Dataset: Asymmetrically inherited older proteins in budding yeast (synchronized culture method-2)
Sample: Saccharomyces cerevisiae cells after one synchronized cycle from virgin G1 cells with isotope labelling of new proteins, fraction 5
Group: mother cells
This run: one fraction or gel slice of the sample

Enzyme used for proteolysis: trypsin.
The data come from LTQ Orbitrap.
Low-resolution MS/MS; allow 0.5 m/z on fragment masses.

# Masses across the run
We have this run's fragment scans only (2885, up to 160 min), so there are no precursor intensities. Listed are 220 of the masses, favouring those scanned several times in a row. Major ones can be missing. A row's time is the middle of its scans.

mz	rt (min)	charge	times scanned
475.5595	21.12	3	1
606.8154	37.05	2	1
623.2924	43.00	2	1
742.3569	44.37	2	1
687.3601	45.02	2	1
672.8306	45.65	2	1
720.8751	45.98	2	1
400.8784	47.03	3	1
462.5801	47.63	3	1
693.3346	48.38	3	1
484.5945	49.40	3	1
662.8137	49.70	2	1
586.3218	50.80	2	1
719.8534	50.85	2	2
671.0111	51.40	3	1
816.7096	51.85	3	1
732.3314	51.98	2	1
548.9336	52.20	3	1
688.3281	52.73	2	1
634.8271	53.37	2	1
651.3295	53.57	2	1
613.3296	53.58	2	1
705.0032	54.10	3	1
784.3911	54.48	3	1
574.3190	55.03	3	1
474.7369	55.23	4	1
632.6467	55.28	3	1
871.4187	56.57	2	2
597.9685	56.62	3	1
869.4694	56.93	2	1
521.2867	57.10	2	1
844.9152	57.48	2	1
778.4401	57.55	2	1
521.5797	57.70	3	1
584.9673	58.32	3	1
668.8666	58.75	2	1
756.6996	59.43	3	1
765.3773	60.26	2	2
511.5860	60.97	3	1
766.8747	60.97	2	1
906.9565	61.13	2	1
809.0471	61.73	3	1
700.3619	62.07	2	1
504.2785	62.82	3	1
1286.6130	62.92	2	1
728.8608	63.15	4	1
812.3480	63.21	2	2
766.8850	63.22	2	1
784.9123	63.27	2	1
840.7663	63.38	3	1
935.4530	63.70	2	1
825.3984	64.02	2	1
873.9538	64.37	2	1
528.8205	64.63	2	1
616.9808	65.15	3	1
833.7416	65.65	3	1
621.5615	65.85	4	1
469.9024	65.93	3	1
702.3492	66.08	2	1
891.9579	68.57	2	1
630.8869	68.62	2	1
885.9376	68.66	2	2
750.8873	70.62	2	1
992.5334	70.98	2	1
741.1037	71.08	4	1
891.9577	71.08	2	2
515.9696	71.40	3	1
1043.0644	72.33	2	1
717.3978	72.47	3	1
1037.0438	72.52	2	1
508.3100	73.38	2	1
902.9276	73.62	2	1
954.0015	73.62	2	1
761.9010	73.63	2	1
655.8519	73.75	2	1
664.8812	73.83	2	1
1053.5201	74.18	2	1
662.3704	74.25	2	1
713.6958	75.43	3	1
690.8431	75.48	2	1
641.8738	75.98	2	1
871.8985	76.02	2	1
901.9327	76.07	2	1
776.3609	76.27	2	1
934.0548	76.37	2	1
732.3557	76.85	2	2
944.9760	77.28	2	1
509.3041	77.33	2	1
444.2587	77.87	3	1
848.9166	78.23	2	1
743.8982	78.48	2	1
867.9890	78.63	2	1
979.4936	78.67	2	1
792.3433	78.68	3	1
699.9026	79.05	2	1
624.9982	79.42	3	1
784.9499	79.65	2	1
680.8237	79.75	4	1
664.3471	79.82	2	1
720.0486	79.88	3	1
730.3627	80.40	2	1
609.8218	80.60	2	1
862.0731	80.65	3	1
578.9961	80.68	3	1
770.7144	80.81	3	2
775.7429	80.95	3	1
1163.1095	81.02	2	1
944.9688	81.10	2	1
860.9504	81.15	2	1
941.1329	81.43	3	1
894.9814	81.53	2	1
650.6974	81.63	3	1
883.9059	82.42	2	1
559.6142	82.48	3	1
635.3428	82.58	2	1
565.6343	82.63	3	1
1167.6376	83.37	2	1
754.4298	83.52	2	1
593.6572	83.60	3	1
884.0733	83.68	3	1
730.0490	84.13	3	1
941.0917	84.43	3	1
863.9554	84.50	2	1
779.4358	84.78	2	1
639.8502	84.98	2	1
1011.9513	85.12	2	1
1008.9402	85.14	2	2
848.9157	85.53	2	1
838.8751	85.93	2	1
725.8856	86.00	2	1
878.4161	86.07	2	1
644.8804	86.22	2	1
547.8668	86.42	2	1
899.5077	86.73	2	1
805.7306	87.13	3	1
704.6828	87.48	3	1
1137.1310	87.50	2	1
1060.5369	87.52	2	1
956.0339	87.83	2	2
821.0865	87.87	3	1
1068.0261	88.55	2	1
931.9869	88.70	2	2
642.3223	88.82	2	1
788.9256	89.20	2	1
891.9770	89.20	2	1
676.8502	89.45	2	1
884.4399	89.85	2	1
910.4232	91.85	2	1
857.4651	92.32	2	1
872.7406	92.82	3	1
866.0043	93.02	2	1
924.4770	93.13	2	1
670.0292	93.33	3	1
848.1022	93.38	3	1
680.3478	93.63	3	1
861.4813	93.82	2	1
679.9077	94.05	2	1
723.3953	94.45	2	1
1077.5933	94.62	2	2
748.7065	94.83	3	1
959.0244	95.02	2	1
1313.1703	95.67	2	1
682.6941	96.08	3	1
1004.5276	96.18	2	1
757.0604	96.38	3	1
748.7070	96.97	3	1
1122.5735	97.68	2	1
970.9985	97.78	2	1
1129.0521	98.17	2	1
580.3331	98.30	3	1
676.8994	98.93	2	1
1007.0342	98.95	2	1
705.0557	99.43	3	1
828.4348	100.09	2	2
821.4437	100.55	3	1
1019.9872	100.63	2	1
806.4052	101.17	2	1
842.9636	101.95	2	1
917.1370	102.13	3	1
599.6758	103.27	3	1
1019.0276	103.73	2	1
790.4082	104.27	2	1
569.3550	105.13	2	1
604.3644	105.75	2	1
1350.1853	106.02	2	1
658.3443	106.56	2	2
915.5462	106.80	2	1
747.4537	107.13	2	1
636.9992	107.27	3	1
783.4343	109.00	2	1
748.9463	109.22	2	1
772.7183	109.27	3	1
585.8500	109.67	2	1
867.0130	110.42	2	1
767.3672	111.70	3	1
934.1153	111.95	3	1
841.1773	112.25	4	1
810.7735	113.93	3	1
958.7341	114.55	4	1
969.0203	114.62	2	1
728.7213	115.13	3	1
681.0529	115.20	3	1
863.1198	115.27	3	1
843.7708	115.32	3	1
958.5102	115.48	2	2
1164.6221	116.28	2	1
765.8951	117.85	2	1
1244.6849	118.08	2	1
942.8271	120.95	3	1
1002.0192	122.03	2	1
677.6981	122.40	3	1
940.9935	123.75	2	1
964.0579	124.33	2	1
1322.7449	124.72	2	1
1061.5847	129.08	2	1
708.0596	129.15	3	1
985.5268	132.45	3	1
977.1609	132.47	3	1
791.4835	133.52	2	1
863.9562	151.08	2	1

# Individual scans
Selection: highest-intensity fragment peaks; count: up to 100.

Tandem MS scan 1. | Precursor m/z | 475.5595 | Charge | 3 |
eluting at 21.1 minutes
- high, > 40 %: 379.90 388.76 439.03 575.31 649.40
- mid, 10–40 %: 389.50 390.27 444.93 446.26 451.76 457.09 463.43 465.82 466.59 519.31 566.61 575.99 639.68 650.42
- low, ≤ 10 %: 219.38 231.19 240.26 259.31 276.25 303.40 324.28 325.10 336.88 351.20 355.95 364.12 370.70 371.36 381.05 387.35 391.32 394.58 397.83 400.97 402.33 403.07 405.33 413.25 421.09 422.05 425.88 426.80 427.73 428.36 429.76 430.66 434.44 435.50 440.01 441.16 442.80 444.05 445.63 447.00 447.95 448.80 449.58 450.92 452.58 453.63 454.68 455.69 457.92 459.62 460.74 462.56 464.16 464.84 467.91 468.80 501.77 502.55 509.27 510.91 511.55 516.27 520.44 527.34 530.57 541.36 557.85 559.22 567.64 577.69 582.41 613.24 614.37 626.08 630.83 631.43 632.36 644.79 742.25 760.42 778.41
Fragment ions:
y3: 390.27
y4: 519.31
y6++: 388.76
y7++: 446.26
y9++: 575.31
y10++: 639.68
b2: 276.25
b3: 405.33
b5: 649.40
b6: 778.41
y6-H2O++: 379.90
b7-H2O++: 444.93
y3 iso1: 391.32
y4 iso1: 520.44
b5 iso1: 650.42
Matches:
  FKEEDEKESQR [0.99]

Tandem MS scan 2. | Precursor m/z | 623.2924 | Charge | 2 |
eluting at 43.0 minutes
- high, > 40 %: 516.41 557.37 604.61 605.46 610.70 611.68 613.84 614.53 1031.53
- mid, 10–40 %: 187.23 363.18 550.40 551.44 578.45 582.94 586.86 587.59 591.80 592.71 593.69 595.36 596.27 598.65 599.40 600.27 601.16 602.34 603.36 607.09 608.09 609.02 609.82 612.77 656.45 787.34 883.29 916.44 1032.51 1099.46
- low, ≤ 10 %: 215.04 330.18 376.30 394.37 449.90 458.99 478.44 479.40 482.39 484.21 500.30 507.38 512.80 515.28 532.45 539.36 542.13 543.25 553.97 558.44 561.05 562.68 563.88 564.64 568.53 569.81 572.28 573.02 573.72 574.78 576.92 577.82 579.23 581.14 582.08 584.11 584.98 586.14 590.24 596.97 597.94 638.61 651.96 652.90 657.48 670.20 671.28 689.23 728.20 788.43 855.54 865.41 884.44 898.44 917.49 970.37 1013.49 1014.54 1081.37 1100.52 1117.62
Fragment ions:
y3: 363.18
y4: 500.30
y5: 557.37
y6: 656.45
y7: 787.34
y8: 916.44
y8++: 458.99
y9: 1031.53
y9++: 516.41
b3: 330.18
b5: 590.24
b10: 1099.46
b10++: 550.40
y4-H2O: 482.39
y5-H2O: 539.36
y8-H2O: 898.44
y9-H2O: 1013.49
b5-H2O: 572.28
b6-H2O: 671.28
b8-H2O: 865.41
a2: 187.23
precursor-H2O++: 614.53
y5 iso1: 558.44
y6 iso1: 657.48
y7 iso1: 788.43
y8 iso1: 917.49
y9 iso1: 1032.51
b10 iso1: 1100.52
Matches:
  TIDEMVGHSEK [0.99]

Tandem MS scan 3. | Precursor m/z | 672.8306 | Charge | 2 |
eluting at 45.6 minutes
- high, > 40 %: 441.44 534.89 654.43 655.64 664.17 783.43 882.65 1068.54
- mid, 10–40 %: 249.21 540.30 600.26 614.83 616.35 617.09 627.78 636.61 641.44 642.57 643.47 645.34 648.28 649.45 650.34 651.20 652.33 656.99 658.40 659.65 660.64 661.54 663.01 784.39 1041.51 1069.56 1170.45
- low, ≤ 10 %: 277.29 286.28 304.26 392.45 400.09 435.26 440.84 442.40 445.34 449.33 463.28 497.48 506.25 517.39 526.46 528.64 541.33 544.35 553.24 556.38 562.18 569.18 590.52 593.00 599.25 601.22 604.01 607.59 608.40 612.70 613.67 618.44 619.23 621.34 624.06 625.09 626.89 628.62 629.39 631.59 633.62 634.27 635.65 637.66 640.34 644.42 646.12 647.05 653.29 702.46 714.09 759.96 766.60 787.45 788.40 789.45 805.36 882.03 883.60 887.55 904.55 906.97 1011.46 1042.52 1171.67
Fragment ions:
y2: 304.26
y3: 441.44
y4: 540.30
y6: 783.43
y7: 882.65
y8: 1011.46
y9: 1068.54
y9++: 534.89
y10++: 616.35
b2: 277.29
b4: 463.28
b7: 805.36
b8: 904.55
b9: 1041.51
b10: 1170.45
y2-H2O: 286.28
b4-H2O: 445.34
b5-H2O: 544.35
b6-H2O: 658.40
b7-H2O: 787.45
b7-NH3: 788.40
b8-NH3: 887.55
a2: 249.21
a4: 435.26
precursor-H2O++: 664.17
y3 iso1: 442.40
y4 iso1: 541.33
y6 iso1: 784.39
b7-NH3 iso1: 789.45
y7 iso1: 883.60
b9 iso1: 1042.52
y9 iso1: 1069.56
Matches:
  LYGEVNEVHER [0.99]

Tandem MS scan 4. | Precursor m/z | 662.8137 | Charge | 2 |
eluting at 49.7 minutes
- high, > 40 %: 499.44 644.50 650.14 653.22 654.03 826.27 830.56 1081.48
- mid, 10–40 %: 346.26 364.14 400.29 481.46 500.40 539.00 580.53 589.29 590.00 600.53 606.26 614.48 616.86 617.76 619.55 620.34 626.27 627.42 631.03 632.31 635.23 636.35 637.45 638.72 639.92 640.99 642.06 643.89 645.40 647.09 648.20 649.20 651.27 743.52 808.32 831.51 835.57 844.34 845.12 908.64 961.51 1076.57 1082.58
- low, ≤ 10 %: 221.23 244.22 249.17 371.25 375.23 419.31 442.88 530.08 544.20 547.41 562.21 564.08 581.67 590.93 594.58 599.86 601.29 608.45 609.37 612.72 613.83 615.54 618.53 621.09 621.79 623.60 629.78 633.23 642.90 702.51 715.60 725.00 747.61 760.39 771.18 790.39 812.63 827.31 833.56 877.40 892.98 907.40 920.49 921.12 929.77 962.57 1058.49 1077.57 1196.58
Fragment ions:
y2: 244.22
y3: 400.29
y4: 499.44
y5: 614.48
y6: 743.52
y7: 830.56
y8: 961.51
y9: 1076.57
y9++: 539.00
y10++: 589.29
b2: 249.17
b3: 364.14
b7: 826.27
b9: 1081.48
y9-H2O: 1058.49
b3-H2O: 346.26
b7-H2O: 808.32
b8-H2O: 907.40
a2: 221.23
y8++ or y4-H2O: 481.46
precursor-H2O++: 654.03
y4 iso1: 500.40
y5 iso1: 615.54
b7 iso1: 827.31
y7 iso1: 831.51
y8 iso1: 962.57
y9 iso1: 1077.57
b9 iso1: 1082.58
Matches:
  FTDMSEDVRPK [0.99]

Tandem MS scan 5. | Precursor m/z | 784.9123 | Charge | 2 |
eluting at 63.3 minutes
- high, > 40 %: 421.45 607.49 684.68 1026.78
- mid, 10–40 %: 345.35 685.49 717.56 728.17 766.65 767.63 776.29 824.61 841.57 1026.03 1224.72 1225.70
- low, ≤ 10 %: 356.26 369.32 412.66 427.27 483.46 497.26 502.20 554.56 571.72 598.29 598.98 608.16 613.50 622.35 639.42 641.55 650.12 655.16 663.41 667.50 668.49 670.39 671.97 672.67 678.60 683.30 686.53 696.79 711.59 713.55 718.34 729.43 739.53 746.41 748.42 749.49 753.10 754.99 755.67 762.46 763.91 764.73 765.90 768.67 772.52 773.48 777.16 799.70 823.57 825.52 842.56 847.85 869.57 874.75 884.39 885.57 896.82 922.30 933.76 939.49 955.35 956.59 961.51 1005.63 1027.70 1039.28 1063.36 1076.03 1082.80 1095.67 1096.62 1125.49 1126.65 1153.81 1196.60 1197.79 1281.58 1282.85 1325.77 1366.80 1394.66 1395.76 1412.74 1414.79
Fragment ions:
y3: 345.35
y6: 685.49
y7: 841.57
y7++: 421.45
y10++: 607.49
b3: 356.26
b4: 427.27
b5: 613.50
b7: 884.39
b9: 1095.67
b10: 1224.72
b12: 1394.66
y6-H2O: 667.50
y7-H2O: 823.57
y7-NH3: 824.61
y11-NH3: 1325.77
a12: 1366.80
y10-NH3 or a10: 1196.60
precursor-H2O++: 776.29
y6 iso1: 686.53
y7-NH3 iso1: 825.52
y7 iso1: 842.56
b7 iso1: 885.57
b9 iso1: 1096.62
b10 iso1: 1225.70
b12 iso1: 1395.76
Matches:
  IIEAWDRPNEGIR [0.99]

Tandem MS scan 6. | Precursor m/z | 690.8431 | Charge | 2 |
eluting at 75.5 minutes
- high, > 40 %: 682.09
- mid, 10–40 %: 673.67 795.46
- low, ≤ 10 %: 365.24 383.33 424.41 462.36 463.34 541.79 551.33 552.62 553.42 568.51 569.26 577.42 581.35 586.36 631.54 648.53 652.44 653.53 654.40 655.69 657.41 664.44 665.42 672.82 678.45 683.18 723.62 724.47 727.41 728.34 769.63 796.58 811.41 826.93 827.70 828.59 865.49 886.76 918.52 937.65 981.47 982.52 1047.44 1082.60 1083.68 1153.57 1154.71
Fragment ions:
y4: 553.42
y6: 795.46
y7: 981.47
y8: 1082.60
y9: 1153.57
y5-H2O: 664.44
b4-NH3: 383.33
b5-NH3: 569.26
precursor-H2O++: 682.09
y6 iso1: 796.58
y7 iso1: 982.52
y8 iso1: 1083.68
y9 iso1: 1154.71
Matches:
  QVATWIEENYK [0.99]

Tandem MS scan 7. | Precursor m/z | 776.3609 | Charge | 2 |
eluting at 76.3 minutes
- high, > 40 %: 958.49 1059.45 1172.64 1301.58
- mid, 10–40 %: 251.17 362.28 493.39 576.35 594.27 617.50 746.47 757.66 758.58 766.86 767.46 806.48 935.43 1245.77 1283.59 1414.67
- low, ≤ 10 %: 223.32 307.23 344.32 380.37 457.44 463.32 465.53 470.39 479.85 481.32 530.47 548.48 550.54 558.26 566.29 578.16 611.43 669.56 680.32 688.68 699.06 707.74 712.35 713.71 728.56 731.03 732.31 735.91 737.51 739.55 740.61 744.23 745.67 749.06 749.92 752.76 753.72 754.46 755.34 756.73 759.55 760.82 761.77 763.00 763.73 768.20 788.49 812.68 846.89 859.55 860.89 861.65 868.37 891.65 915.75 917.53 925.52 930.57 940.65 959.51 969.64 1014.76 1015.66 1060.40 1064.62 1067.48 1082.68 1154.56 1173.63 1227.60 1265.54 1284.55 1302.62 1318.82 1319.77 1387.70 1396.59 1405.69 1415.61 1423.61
Fragment ions:
y2: 307.23
y3: 470.39
y4: 617.50
y5: 746.47
y7: 958.49
y7++: 479.85
y8: 1059.45
y9: 1172.64
y10: 1301.58
y11: 1414.67
b2: 251.17
b3: 380.37
b4: 493.39
b5: 594.27
b7: 806.48
b8: 935.43
b9: 1082.68
b10: 1245.77
b11: 1405.69
y9-H2O: 1154.56
b3-H2O: 362.28
b5-H2O: 576.35
b7-H2O: 788.49
b8-H2O: 917.53
b9-H2O: 1064.62
b10-H2O: 1227.60
b11-H2O: 1387.70
precursor-H2O++: 767.46
y7 iso1: 959.51
y8 iso1: 1060.40
y9 iso1: 1173.63
y10 iso1: 1302.62
y11 iso1: 1415.61
Matches:
  HLELTPDEFYC[Carbamidomethyl]K [0.99]

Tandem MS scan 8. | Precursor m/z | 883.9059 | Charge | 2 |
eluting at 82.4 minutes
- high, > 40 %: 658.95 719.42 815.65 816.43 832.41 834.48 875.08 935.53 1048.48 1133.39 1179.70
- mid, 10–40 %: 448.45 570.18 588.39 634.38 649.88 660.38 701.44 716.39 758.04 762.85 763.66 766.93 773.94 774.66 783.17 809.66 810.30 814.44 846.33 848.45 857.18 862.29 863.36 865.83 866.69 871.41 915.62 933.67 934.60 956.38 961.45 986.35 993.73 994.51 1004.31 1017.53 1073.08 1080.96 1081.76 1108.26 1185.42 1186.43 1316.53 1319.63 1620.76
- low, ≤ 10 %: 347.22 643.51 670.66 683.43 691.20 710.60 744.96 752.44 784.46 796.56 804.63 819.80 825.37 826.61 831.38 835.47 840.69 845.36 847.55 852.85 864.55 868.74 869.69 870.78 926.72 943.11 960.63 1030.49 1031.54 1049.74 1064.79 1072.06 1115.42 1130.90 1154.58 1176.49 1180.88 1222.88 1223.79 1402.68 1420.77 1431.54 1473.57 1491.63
Fragment ions:
y3: 347.22
y4: 448.45
y5: 634.38
y6: 763.66
y7: 834.48
y8: 935.53
y9: 1048.48
y10: 1179.70
y11: 1316.53
y11++: 658.95
y12: 1431.54
y12++: 716.39
y13++: 766.93
y14++: 840.69
b5: 588.39
b6: 719.42
b7: 832.41
b8: 933.67
b10: 1133.39
b11: 1319.63
b12: 1420.77
b13: 1491.63
b14: 1620.76
y9-H2O: 1030.49
y9-NH3: 1031.54
b5-H2O: 570.18
b6-H2O: 701.44
b7-H2O: 814.44
b8-H2O: 915.62
b10-H2O: 1115.42
b12-H2O: 1402.68
b13-H2O: 1473.57
precursor-H2O++: 875.08
y7 iso1: 835.47
b8 iso1: 934.60
y10 iso1: 1180.88
Matches:
  SFTDHMLTAEWTAEK [0.99]

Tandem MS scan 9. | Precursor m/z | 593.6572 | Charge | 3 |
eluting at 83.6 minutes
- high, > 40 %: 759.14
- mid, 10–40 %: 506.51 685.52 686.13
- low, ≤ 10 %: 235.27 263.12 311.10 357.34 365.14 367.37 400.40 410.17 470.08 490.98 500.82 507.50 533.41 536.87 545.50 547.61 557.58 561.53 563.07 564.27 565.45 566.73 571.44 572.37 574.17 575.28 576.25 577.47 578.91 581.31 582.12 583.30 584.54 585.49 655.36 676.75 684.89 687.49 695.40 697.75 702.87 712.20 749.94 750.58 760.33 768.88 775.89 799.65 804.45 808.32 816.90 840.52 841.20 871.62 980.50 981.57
Fragment ions:
y3: 357.34
y5: 571.44
y12++: 685.52
y13++: 759.14
y13+++: 506.51
y14++: 840.52
b2: 263.12
b3: 410.17
b8: 980.50
a2: 235.27
y5 iso1: 572.37
b8 iso1: 981.57
Matches:
  VYFPTDKEIDTIPIK [0.99]

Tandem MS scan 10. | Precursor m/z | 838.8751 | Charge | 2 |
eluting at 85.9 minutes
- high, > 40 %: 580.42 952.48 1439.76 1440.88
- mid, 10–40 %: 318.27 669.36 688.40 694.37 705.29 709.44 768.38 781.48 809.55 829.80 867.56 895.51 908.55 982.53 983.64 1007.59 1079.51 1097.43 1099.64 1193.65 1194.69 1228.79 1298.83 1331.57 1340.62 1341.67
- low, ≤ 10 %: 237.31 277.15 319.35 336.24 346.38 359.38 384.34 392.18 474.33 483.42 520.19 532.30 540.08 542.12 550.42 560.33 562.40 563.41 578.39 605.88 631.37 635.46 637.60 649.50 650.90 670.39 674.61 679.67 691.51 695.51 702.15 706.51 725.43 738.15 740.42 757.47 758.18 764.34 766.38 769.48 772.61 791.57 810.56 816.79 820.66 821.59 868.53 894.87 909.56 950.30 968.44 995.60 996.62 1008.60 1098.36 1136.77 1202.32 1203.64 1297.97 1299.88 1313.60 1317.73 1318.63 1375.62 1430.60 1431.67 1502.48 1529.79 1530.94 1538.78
Fragment ions:
y3: 346.38
y4: 483.42
y5: 580.42
y6: 709.44
y7: 895.51
y8: 952.48
y9: 1099.64
y10: 1228.79
y11: 1375.62
y11++: 688.40
y13++: 781.48
b5: 578.39
b6: 725.43
b8: 968.44
b9: 1097.43
b11: 1331.57
y5-H2O: 562.40
y5-NH3: 563.41
y6-H2O: 691.51
b5-H2O: 560.33
b7-H2O: 764.34
b9-H2O: 1079.51
b11-H2O: 1313.60
precursor-H2O++: 829.80
b9 iso1: 1098.36
Matches:
  DSVFEFGWEPHGNR [0.99]

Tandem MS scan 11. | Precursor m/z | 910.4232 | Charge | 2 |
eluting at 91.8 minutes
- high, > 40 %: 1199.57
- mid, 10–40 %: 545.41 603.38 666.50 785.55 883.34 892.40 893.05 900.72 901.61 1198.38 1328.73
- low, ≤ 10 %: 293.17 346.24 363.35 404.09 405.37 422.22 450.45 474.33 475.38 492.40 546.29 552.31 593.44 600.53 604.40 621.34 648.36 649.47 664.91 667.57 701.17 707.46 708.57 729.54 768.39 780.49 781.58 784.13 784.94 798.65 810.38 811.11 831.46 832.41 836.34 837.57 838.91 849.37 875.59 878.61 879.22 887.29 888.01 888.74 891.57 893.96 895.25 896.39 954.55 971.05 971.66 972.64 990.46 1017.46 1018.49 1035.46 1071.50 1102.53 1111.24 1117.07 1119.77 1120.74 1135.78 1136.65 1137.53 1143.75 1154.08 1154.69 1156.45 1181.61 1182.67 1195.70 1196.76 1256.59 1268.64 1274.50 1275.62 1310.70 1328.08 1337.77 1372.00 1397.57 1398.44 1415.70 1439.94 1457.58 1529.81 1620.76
Fragment ions:
y7: 785.55
y8: 971.66
y9: 1102.53
y10: 1199.57
y10++: 600.53
y11: 1328.73
y12: 1457.58
y13: 1620.76
y13++: 811.11
b3: 363.35
b4: 492.40
b5: 621.34
b7: 849.37
b8: 1035.46
y7-NH3: 768.39
y10-NH3: 1182.67
b3-NH3: 346.24
b4-H2O: 474.33
b5-H2O: 603.38
b6-NH3: 701.17
b7-H2O: 831.46
b8-H2O: 1017.46
b8-NH3: 1018.49
precursor-H2O++: 901.61
y8 iso1: 972.64
Matches:
  QAYEEPMWLNFNGSK[Label:13C(6)] [0.99]

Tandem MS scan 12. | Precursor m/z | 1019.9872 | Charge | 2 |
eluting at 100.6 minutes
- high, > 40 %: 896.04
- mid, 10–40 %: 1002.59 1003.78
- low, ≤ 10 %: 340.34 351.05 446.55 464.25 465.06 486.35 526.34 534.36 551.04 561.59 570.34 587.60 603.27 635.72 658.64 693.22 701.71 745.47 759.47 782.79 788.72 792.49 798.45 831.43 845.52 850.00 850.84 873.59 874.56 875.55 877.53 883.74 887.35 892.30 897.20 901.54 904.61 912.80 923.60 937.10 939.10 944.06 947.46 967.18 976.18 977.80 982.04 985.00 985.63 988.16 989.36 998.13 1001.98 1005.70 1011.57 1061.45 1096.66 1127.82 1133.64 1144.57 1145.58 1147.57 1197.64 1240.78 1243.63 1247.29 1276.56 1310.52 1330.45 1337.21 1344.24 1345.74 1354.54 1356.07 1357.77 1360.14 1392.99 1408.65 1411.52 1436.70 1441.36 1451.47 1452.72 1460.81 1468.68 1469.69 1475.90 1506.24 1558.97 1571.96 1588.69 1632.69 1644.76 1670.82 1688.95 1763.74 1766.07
Fragment ions:
y4: 464.25
y7: 877.53
y10: 1147.57
y11: 1276.56
y12: 1436.70
y15++: 896.04
b5: 603.27
b7: 892.30
b8-NH3: 989.36
b11-H2O: 1330.45
b14-H2O: 1670.82
Matches:
  FTPEQC[Carbamidomethyl]ENGVWQVIGFK [0.99]

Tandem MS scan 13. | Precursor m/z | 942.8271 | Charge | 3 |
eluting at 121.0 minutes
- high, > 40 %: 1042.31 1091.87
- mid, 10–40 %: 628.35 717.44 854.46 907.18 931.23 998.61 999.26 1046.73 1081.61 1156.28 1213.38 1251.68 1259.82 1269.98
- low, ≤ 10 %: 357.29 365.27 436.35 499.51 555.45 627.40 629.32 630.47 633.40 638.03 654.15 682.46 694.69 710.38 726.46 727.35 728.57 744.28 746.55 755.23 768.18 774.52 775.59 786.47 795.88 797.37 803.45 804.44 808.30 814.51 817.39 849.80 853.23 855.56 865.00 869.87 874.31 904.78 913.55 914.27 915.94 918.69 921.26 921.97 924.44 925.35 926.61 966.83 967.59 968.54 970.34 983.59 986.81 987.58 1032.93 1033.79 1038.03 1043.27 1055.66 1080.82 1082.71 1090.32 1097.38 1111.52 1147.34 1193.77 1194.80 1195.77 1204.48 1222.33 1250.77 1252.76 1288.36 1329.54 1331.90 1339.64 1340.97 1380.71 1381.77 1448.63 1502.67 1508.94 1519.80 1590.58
Fragment ions:
y6: 630.47
y7: 717.44
y8: 854.46
y9: 967.59
y10: 1080.82
y11: 1193.77
y12++: 654.15
y14++: 768.18
y16++: 913.55
y17++: 970.34
y18++: 998.61
y19++: 1042.31
y20++: 1091.87
y21++: 1156.28
y22++: 1213.38
y23++: 1269.98
b18++: 1055.66
b5-H2O: 627.40
b5-NH3: 628.35
b6-H2O: 726.46
b10-H2O: 1111.52
b18-H2O++: 1046.73
b19-H2O++: 1090.32
b22-H2O++: 1259.82
b5-NH3 iso1: 629.32
y8 iso1: 855.56
y9 iso1: 968.54
Matches:
  QC[Carbamidomethyl]LNEVSGLQYIDLLLIHSPLEGSK [0.99]

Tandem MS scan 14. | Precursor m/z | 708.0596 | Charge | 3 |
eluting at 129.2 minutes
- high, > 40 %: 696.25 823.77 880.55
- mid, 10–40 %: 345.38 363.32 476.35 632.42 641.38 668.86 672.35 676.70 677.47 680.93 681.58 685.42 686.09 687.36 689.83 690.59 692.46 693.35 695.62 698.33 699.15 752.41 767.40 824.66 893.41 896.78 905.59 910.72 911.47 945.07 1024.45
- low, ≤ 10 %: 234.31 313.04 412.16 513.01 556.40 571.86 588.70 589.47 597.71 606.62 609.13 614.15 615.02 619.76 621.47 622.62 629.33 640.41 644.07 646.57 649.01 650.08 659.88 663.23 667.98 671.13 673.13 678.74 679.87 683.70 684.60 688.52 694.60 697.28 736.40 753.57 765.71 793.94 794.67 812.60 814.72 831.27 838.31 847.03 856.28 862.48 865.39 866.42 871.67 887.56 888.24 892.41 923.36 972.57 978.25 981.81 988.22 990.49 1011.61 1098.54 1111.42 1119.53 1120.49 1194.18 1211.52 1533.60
Fragment ions:
y2: 234.31
y3: 363.32
y4: 476.35
y5: 589.47
y6: 752.41
y8: 910.72
y9: 1011.61
y10: 1098.54
y11++: 606.62
y16++: 856.28
y17++: 905.59
b7: 640.41
b9: 812.60
b10: 911.47
b11++: 513.01
b12++: 556.40
b15++: 686.09
b16++: 767.40
b18++: 880.55
b19++: 945.07
y3-H2O: 345.38
y17-H2O++: 896.78
b8-H2O: 693.35
b14-H2O++: 641.38
b15-H2O++: 676.70
b5 or y7++: 412.16
y7 or b17++: 823.77
y6 iso1: 753.57
Matches:
  AAGLVDIATVLSTSAYLIESK [0.99]

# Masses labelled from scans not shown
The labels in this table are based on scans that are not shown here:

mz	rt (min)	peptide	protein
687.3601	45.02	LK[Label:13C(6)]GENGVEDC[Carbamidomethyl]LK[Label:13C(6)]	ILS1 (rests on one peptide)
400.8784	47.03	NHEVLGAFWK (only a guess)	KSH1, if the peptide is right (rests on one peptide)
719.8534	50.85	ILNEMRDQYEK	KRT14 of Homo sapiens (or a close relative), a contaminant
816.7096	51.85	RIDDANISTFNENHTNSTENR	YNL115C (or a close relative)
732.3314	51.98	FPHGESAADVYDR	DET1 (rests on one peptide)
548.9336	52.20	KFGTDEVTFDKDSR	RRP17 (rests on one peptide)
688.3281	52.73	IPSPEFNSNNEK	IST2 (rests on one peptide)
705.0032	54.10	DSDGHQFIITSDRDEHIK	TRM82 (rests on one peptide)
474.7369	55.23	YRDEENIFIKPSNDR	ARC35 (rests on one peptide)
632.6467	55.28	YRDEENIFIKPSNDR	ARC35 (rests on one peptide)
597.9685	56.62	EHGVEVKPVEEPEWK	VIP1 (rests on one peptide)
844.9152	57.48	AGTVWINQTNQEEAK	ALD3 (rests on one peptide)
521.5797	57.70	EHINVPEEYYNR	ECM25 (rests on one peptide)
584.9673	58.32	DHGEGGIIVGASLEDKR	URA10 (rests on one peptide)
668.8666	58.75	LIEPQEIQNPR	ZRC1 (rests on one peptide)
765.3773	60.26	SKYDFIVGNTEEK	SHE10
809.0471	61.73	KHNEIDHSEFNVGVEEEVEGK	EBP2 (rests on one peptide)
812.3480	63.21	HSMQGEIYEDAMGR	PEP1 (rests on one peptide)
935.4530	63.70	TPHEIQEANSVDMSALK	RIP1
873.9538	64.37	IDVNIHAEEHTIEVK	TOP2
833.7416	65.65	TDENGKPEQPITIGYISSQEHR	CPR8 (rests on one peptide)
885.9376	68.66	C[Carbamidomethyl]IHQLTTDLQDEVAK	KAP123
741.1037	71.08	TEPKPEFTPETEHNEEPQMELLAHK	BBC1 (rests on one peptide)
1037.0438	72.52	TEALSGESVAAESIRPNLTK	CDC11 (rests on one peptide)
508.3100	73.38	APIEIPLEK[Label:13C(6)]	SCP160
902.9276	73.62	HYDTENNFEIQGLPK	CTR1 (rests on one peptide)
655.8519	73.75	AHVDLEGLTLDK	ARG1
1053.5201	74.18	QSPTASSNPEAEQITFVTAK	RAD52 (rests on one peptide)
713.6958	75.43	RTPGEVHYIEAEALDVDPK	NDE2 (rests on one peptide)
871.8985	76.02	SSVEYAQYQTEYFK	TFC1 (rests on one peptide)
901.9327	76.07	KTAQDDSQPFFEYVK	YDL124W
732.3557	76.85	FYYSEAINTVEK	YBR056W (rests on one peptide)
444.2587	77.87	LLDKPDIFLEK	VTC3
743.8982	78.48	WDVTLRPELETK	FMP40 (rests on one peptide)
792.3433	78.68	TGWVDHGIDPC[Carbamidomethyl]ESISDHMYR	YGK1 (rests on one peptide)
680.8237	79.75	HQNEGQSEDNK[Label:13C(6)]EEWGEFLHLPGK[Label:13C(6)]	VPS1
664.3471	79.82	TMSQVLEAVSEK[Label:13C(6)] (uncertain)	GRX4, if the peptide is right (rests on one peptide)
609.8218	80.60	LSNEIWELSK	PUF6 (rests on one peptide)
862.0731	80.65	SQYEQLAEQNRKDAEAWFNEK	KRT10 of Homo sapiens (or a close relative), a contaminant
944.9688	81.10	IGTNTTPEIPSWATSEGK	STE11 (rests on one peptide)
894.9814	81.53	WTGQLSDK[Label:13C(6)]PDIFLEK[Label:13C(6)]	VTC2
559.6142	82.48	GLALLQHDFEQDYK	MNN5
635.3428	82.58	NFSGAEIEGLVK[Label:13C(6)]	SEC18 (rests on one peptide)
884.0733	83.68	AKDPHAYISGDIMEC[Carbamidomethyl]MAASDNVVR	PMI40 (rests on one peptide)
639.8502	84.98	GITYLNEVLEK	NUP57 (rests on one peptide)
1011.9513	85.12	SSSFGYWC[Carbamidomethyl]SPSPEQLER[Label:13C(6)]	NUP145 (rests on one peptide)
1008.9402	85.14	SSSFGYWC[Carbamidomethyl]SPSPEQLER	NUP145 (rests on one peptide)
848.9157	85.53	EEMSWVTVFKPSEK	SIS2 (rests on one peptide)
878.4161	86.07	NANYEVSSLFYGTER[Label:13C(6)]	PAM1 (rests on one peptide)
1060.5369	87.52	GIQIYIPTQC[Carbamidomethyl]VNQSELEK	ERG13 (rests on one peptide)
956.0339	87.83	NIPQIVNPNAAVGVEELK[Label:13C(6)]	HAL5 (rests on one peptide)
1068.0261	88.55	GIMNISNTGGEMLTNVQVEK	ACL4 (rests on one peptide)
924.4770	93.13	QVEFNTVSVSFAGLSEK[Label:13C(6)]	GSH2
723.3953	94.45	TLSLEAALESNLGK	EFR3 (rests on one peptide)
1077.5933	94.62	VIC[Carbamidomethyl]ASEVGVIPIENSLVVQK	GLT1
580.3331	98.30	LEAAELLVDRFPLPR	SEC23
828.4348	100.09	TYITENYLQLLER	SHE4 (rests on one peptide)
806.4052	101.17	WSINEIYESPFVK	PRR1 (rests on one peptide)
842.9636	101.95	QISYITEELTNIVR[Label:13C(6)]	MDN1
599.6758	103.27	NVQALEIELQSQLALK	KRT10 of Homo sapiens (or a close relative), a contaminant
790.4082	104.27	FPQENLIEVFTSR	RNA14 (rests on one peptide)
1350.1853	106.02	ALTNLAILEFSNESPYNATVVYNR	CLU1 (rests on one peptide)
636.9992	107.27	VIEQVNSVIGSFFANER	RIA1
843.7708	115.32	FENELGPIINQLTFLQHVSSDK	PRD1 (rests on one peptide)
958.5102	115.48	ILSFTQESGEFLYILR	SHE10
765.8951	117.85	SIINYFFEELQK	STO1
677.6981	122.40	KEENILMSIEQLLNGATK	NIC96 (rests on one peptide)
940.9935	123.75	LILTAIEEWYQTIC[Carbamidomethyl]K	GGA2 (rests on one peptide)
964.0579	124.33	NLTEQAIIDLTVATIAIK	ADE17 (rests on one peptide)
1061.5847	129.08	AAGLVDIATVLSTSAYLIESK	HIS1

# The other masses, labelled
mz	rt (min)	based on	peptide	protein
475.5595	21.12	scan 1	FKEEDEKESQR	SSA1 (or a close relative)
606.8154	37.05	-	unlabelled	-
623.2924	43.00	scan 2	TIDEMVGHSEK	GLT1
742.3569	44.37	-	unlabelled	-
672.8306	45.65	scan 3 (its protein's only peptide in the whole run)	LYGEVNEVHER	URA8 (rests on one peptide)
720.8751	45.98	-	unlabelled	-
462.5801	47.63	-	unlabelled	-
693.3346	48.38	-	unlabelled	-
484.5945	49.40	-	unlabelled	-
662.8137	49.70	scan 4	FTDMSEDVRPK	KRE33
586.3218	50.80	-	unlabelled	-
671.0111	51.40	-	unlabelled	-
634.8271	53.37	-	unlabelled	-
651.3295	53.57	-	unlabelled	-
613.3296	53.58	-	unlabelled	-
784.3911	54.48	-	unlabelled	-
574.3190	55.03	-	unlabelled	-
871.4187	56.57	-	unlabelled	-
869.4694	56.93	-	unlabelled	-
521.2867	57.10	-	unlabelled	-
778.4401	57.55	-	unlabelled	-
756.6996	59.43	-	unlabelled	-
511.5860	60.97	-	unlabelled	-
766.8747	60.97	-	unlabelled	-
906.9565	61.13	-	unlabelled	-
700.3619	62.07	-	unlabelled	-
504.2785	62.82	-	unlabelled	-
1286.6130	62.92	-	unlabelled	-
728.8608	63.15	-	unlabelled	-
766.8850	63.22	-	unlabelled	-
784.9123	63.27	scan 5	IIEAWDRPNEGIR	VAC8
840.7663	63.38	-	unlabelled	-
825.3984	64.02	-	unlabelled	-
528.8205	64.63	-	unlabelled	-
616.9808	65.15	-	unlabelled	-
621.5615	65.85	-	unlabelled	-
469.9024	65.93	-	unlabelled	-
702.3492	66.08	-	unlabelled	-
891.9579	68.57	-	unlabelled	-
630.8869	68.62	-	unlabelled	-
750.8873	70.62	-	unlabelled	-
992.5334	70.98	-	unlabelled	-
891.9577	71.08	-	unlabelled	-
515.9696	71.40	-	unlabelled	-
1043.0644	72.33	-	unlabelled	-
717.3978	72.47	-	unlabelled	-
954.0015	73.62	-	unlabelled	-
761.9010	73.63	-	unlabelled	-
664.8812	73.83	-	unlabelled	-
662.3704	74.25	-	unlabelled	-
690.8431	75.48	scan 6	QVATWIEENYK	ACC1
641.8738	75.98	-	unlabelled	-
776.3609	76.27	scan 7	HLELTPDEFYC[Carbamidomethyl]K	ALT1
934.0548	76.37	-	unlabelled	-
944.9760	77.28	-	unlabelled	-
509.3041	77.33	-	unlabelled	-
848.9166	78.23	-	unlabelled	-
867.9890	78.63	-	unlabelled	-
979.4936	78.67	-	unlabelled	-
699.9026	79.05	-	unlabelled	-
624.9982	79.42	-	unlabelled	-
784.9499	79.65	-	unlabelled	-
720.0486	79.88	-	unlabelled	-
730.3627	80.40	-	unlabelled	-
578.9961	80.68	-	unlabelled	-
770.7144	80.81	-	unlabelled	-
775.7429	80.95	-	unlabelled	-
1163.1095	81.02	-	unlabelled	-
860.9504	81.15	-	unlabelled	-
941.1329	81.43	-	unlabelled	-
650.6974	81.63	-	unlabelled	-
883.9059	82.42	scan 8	SFTDHMLTAEWTAEK	BAT2
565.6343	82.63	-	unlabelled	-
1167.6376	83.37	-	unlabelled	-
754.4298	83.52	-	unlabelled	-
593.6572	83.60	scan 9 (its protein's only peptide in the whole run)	VYFPTDKEIDTIPIK	PHO81 (rests on one peptide)
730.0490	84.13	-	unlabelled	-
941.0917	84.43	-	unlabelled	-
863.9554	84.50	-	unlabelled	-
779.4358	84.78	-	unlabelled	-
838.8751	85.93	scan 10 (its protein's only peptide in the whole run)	DSVFEFGWEPHGNR	PRT1 (rests on one peptide)
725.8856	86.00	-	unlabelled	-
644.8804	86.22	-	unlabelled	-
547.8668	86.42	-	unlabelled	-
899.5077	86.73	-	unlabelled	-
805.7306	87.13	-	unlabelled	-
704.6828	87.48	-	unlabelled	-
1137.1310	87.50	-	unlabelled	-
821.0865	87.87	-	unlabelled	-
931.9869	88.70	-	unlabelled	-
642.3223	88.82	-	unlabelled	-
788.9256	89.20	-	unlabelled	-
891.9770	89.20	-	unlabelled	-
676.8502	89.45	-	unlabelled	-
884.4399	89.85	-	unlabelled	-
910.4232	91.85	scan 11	QAYEEPMWLNFNGSK[Label:13C(6)]	TCB3
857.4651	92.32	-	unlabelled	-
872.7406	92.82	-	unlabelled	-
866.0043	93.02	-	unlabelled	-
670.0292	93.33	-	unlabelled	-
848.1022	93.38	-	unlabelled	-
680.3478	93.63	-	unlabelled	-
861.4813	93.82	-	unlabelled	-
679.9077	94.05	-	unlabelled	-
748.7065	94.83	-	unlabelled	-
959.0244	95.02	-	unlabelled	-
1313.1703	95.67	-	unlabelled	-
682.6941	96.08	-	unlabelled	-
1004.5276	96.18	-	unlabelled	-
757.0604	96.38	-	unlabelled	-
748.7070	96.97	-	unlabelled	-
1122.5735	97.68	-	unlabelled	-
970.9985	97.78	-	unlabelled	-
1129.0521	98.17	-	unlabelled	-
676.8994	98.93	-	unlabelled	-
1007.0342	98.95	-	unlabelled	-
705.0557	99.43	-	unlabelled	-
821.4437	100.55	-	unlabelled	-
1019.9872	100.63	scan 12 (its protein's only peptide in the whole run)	FTPEQC[Carbamidomethyl]ENGVWQVIGFK	MOD5 (rests on one peptide)
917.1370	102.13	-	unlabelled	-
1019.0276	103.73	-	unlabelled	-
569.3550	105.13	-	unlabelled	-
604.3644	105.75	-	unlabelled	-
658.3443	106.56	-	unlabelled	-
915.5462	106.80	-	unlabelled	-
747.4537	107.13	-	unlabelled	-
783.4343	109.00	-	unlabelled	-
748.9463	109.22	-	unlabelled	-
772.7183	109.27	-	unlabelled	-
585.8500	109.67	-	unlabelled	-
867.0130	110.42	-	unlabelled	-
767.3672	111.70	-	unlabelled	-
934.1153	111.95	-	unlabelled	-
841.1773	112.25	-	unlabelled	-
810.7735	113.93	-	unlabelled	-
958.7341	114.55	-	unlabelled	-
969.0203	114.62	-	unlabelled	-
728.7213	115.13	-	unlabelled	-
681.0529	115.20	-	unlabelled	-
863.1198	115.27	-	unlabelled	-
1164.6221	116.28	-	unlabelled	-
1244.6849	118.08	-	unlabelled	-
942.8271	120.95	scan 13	QC[Carbamidomethyl]LNEVSGLQYIDLLLIHSPLEGSK	YJR096W
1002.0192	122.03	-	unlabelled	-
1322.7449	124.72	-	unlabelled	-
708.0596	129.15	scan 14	AAGLVDIATVLSTSAYLIESK	HIS1
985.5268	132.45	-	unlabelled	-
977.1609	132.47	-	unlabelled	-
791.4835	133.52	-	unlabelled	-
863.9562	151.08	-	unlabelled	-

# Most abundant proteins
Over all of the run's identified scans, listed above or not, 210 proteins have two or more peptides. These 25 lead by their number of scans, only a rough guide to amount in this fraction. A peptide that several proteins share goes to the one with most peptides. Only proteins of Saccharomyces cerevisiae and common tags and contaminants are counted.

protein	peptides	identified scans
Glyceraldehyde-3-phosphate dehydrogenase 3 (TDH3, P00359)	5	68
Alcohol dehydrogenase 1 (ADH1, P00330)	3	46
Elongation factor 3A (YEF3, P16521)	9	40
Phosphoglycerate kinase (PGK1, P00560)	2	27
ATP-dependent RNA helicase eIF4A (TIF1, P10081)	4	23
Triosephosphate isomerase (TPI1, P00942)	3	18
Fatty acid synthase subunit alpha (FAS2, P19097)	8	13
Alanine--tRNA ligase, mitochondrial (ALA1, P40825)	5	11
Small ribosomal subunit protein uS8A (RPS22A, P0C0W1) (or a close relative)	2	11
Actin (ACT1, P60010)	2	11
Acetyl-CoA carboxylase (ACC1, Q00955)	7	9
Heat shock protein SSA1 (SSA1, P10591)	7	9
Elongation factor 2 (EFT1, P32324)	5	9
Fatty acid synthase subunit beta (FAS1, P07149)	5	9
Elongation factor 1-alpha (TEF1, P02994)	4	9
Ketol-acid reductoisomerase, mitochondrial (ILV5, P06168)	2	9
Valine--tRNA ligase, mitochondrial (VAS1, P07806)	5	8
Importin subunit beta-4 (KAP123, P40069)	4	8
Long-chain-fatty-acid--CoA ligase 1 (FAA1, P30624)	6	7
Glutamate synthase [NADH] (GLT1, Q12680)	5	7
Glucose-6-phosphate isomerase (PGI1, P12709)	4	7
Citrate synthase, mitochondrial (CIT1, P00890)	4	7
Midasin (MDN1, Q12019)	5	6
Protein transport protein SEC23 (SEC23, P15303)	5	6
Multifunctional protein URA2 (URA2, P07259)	5	6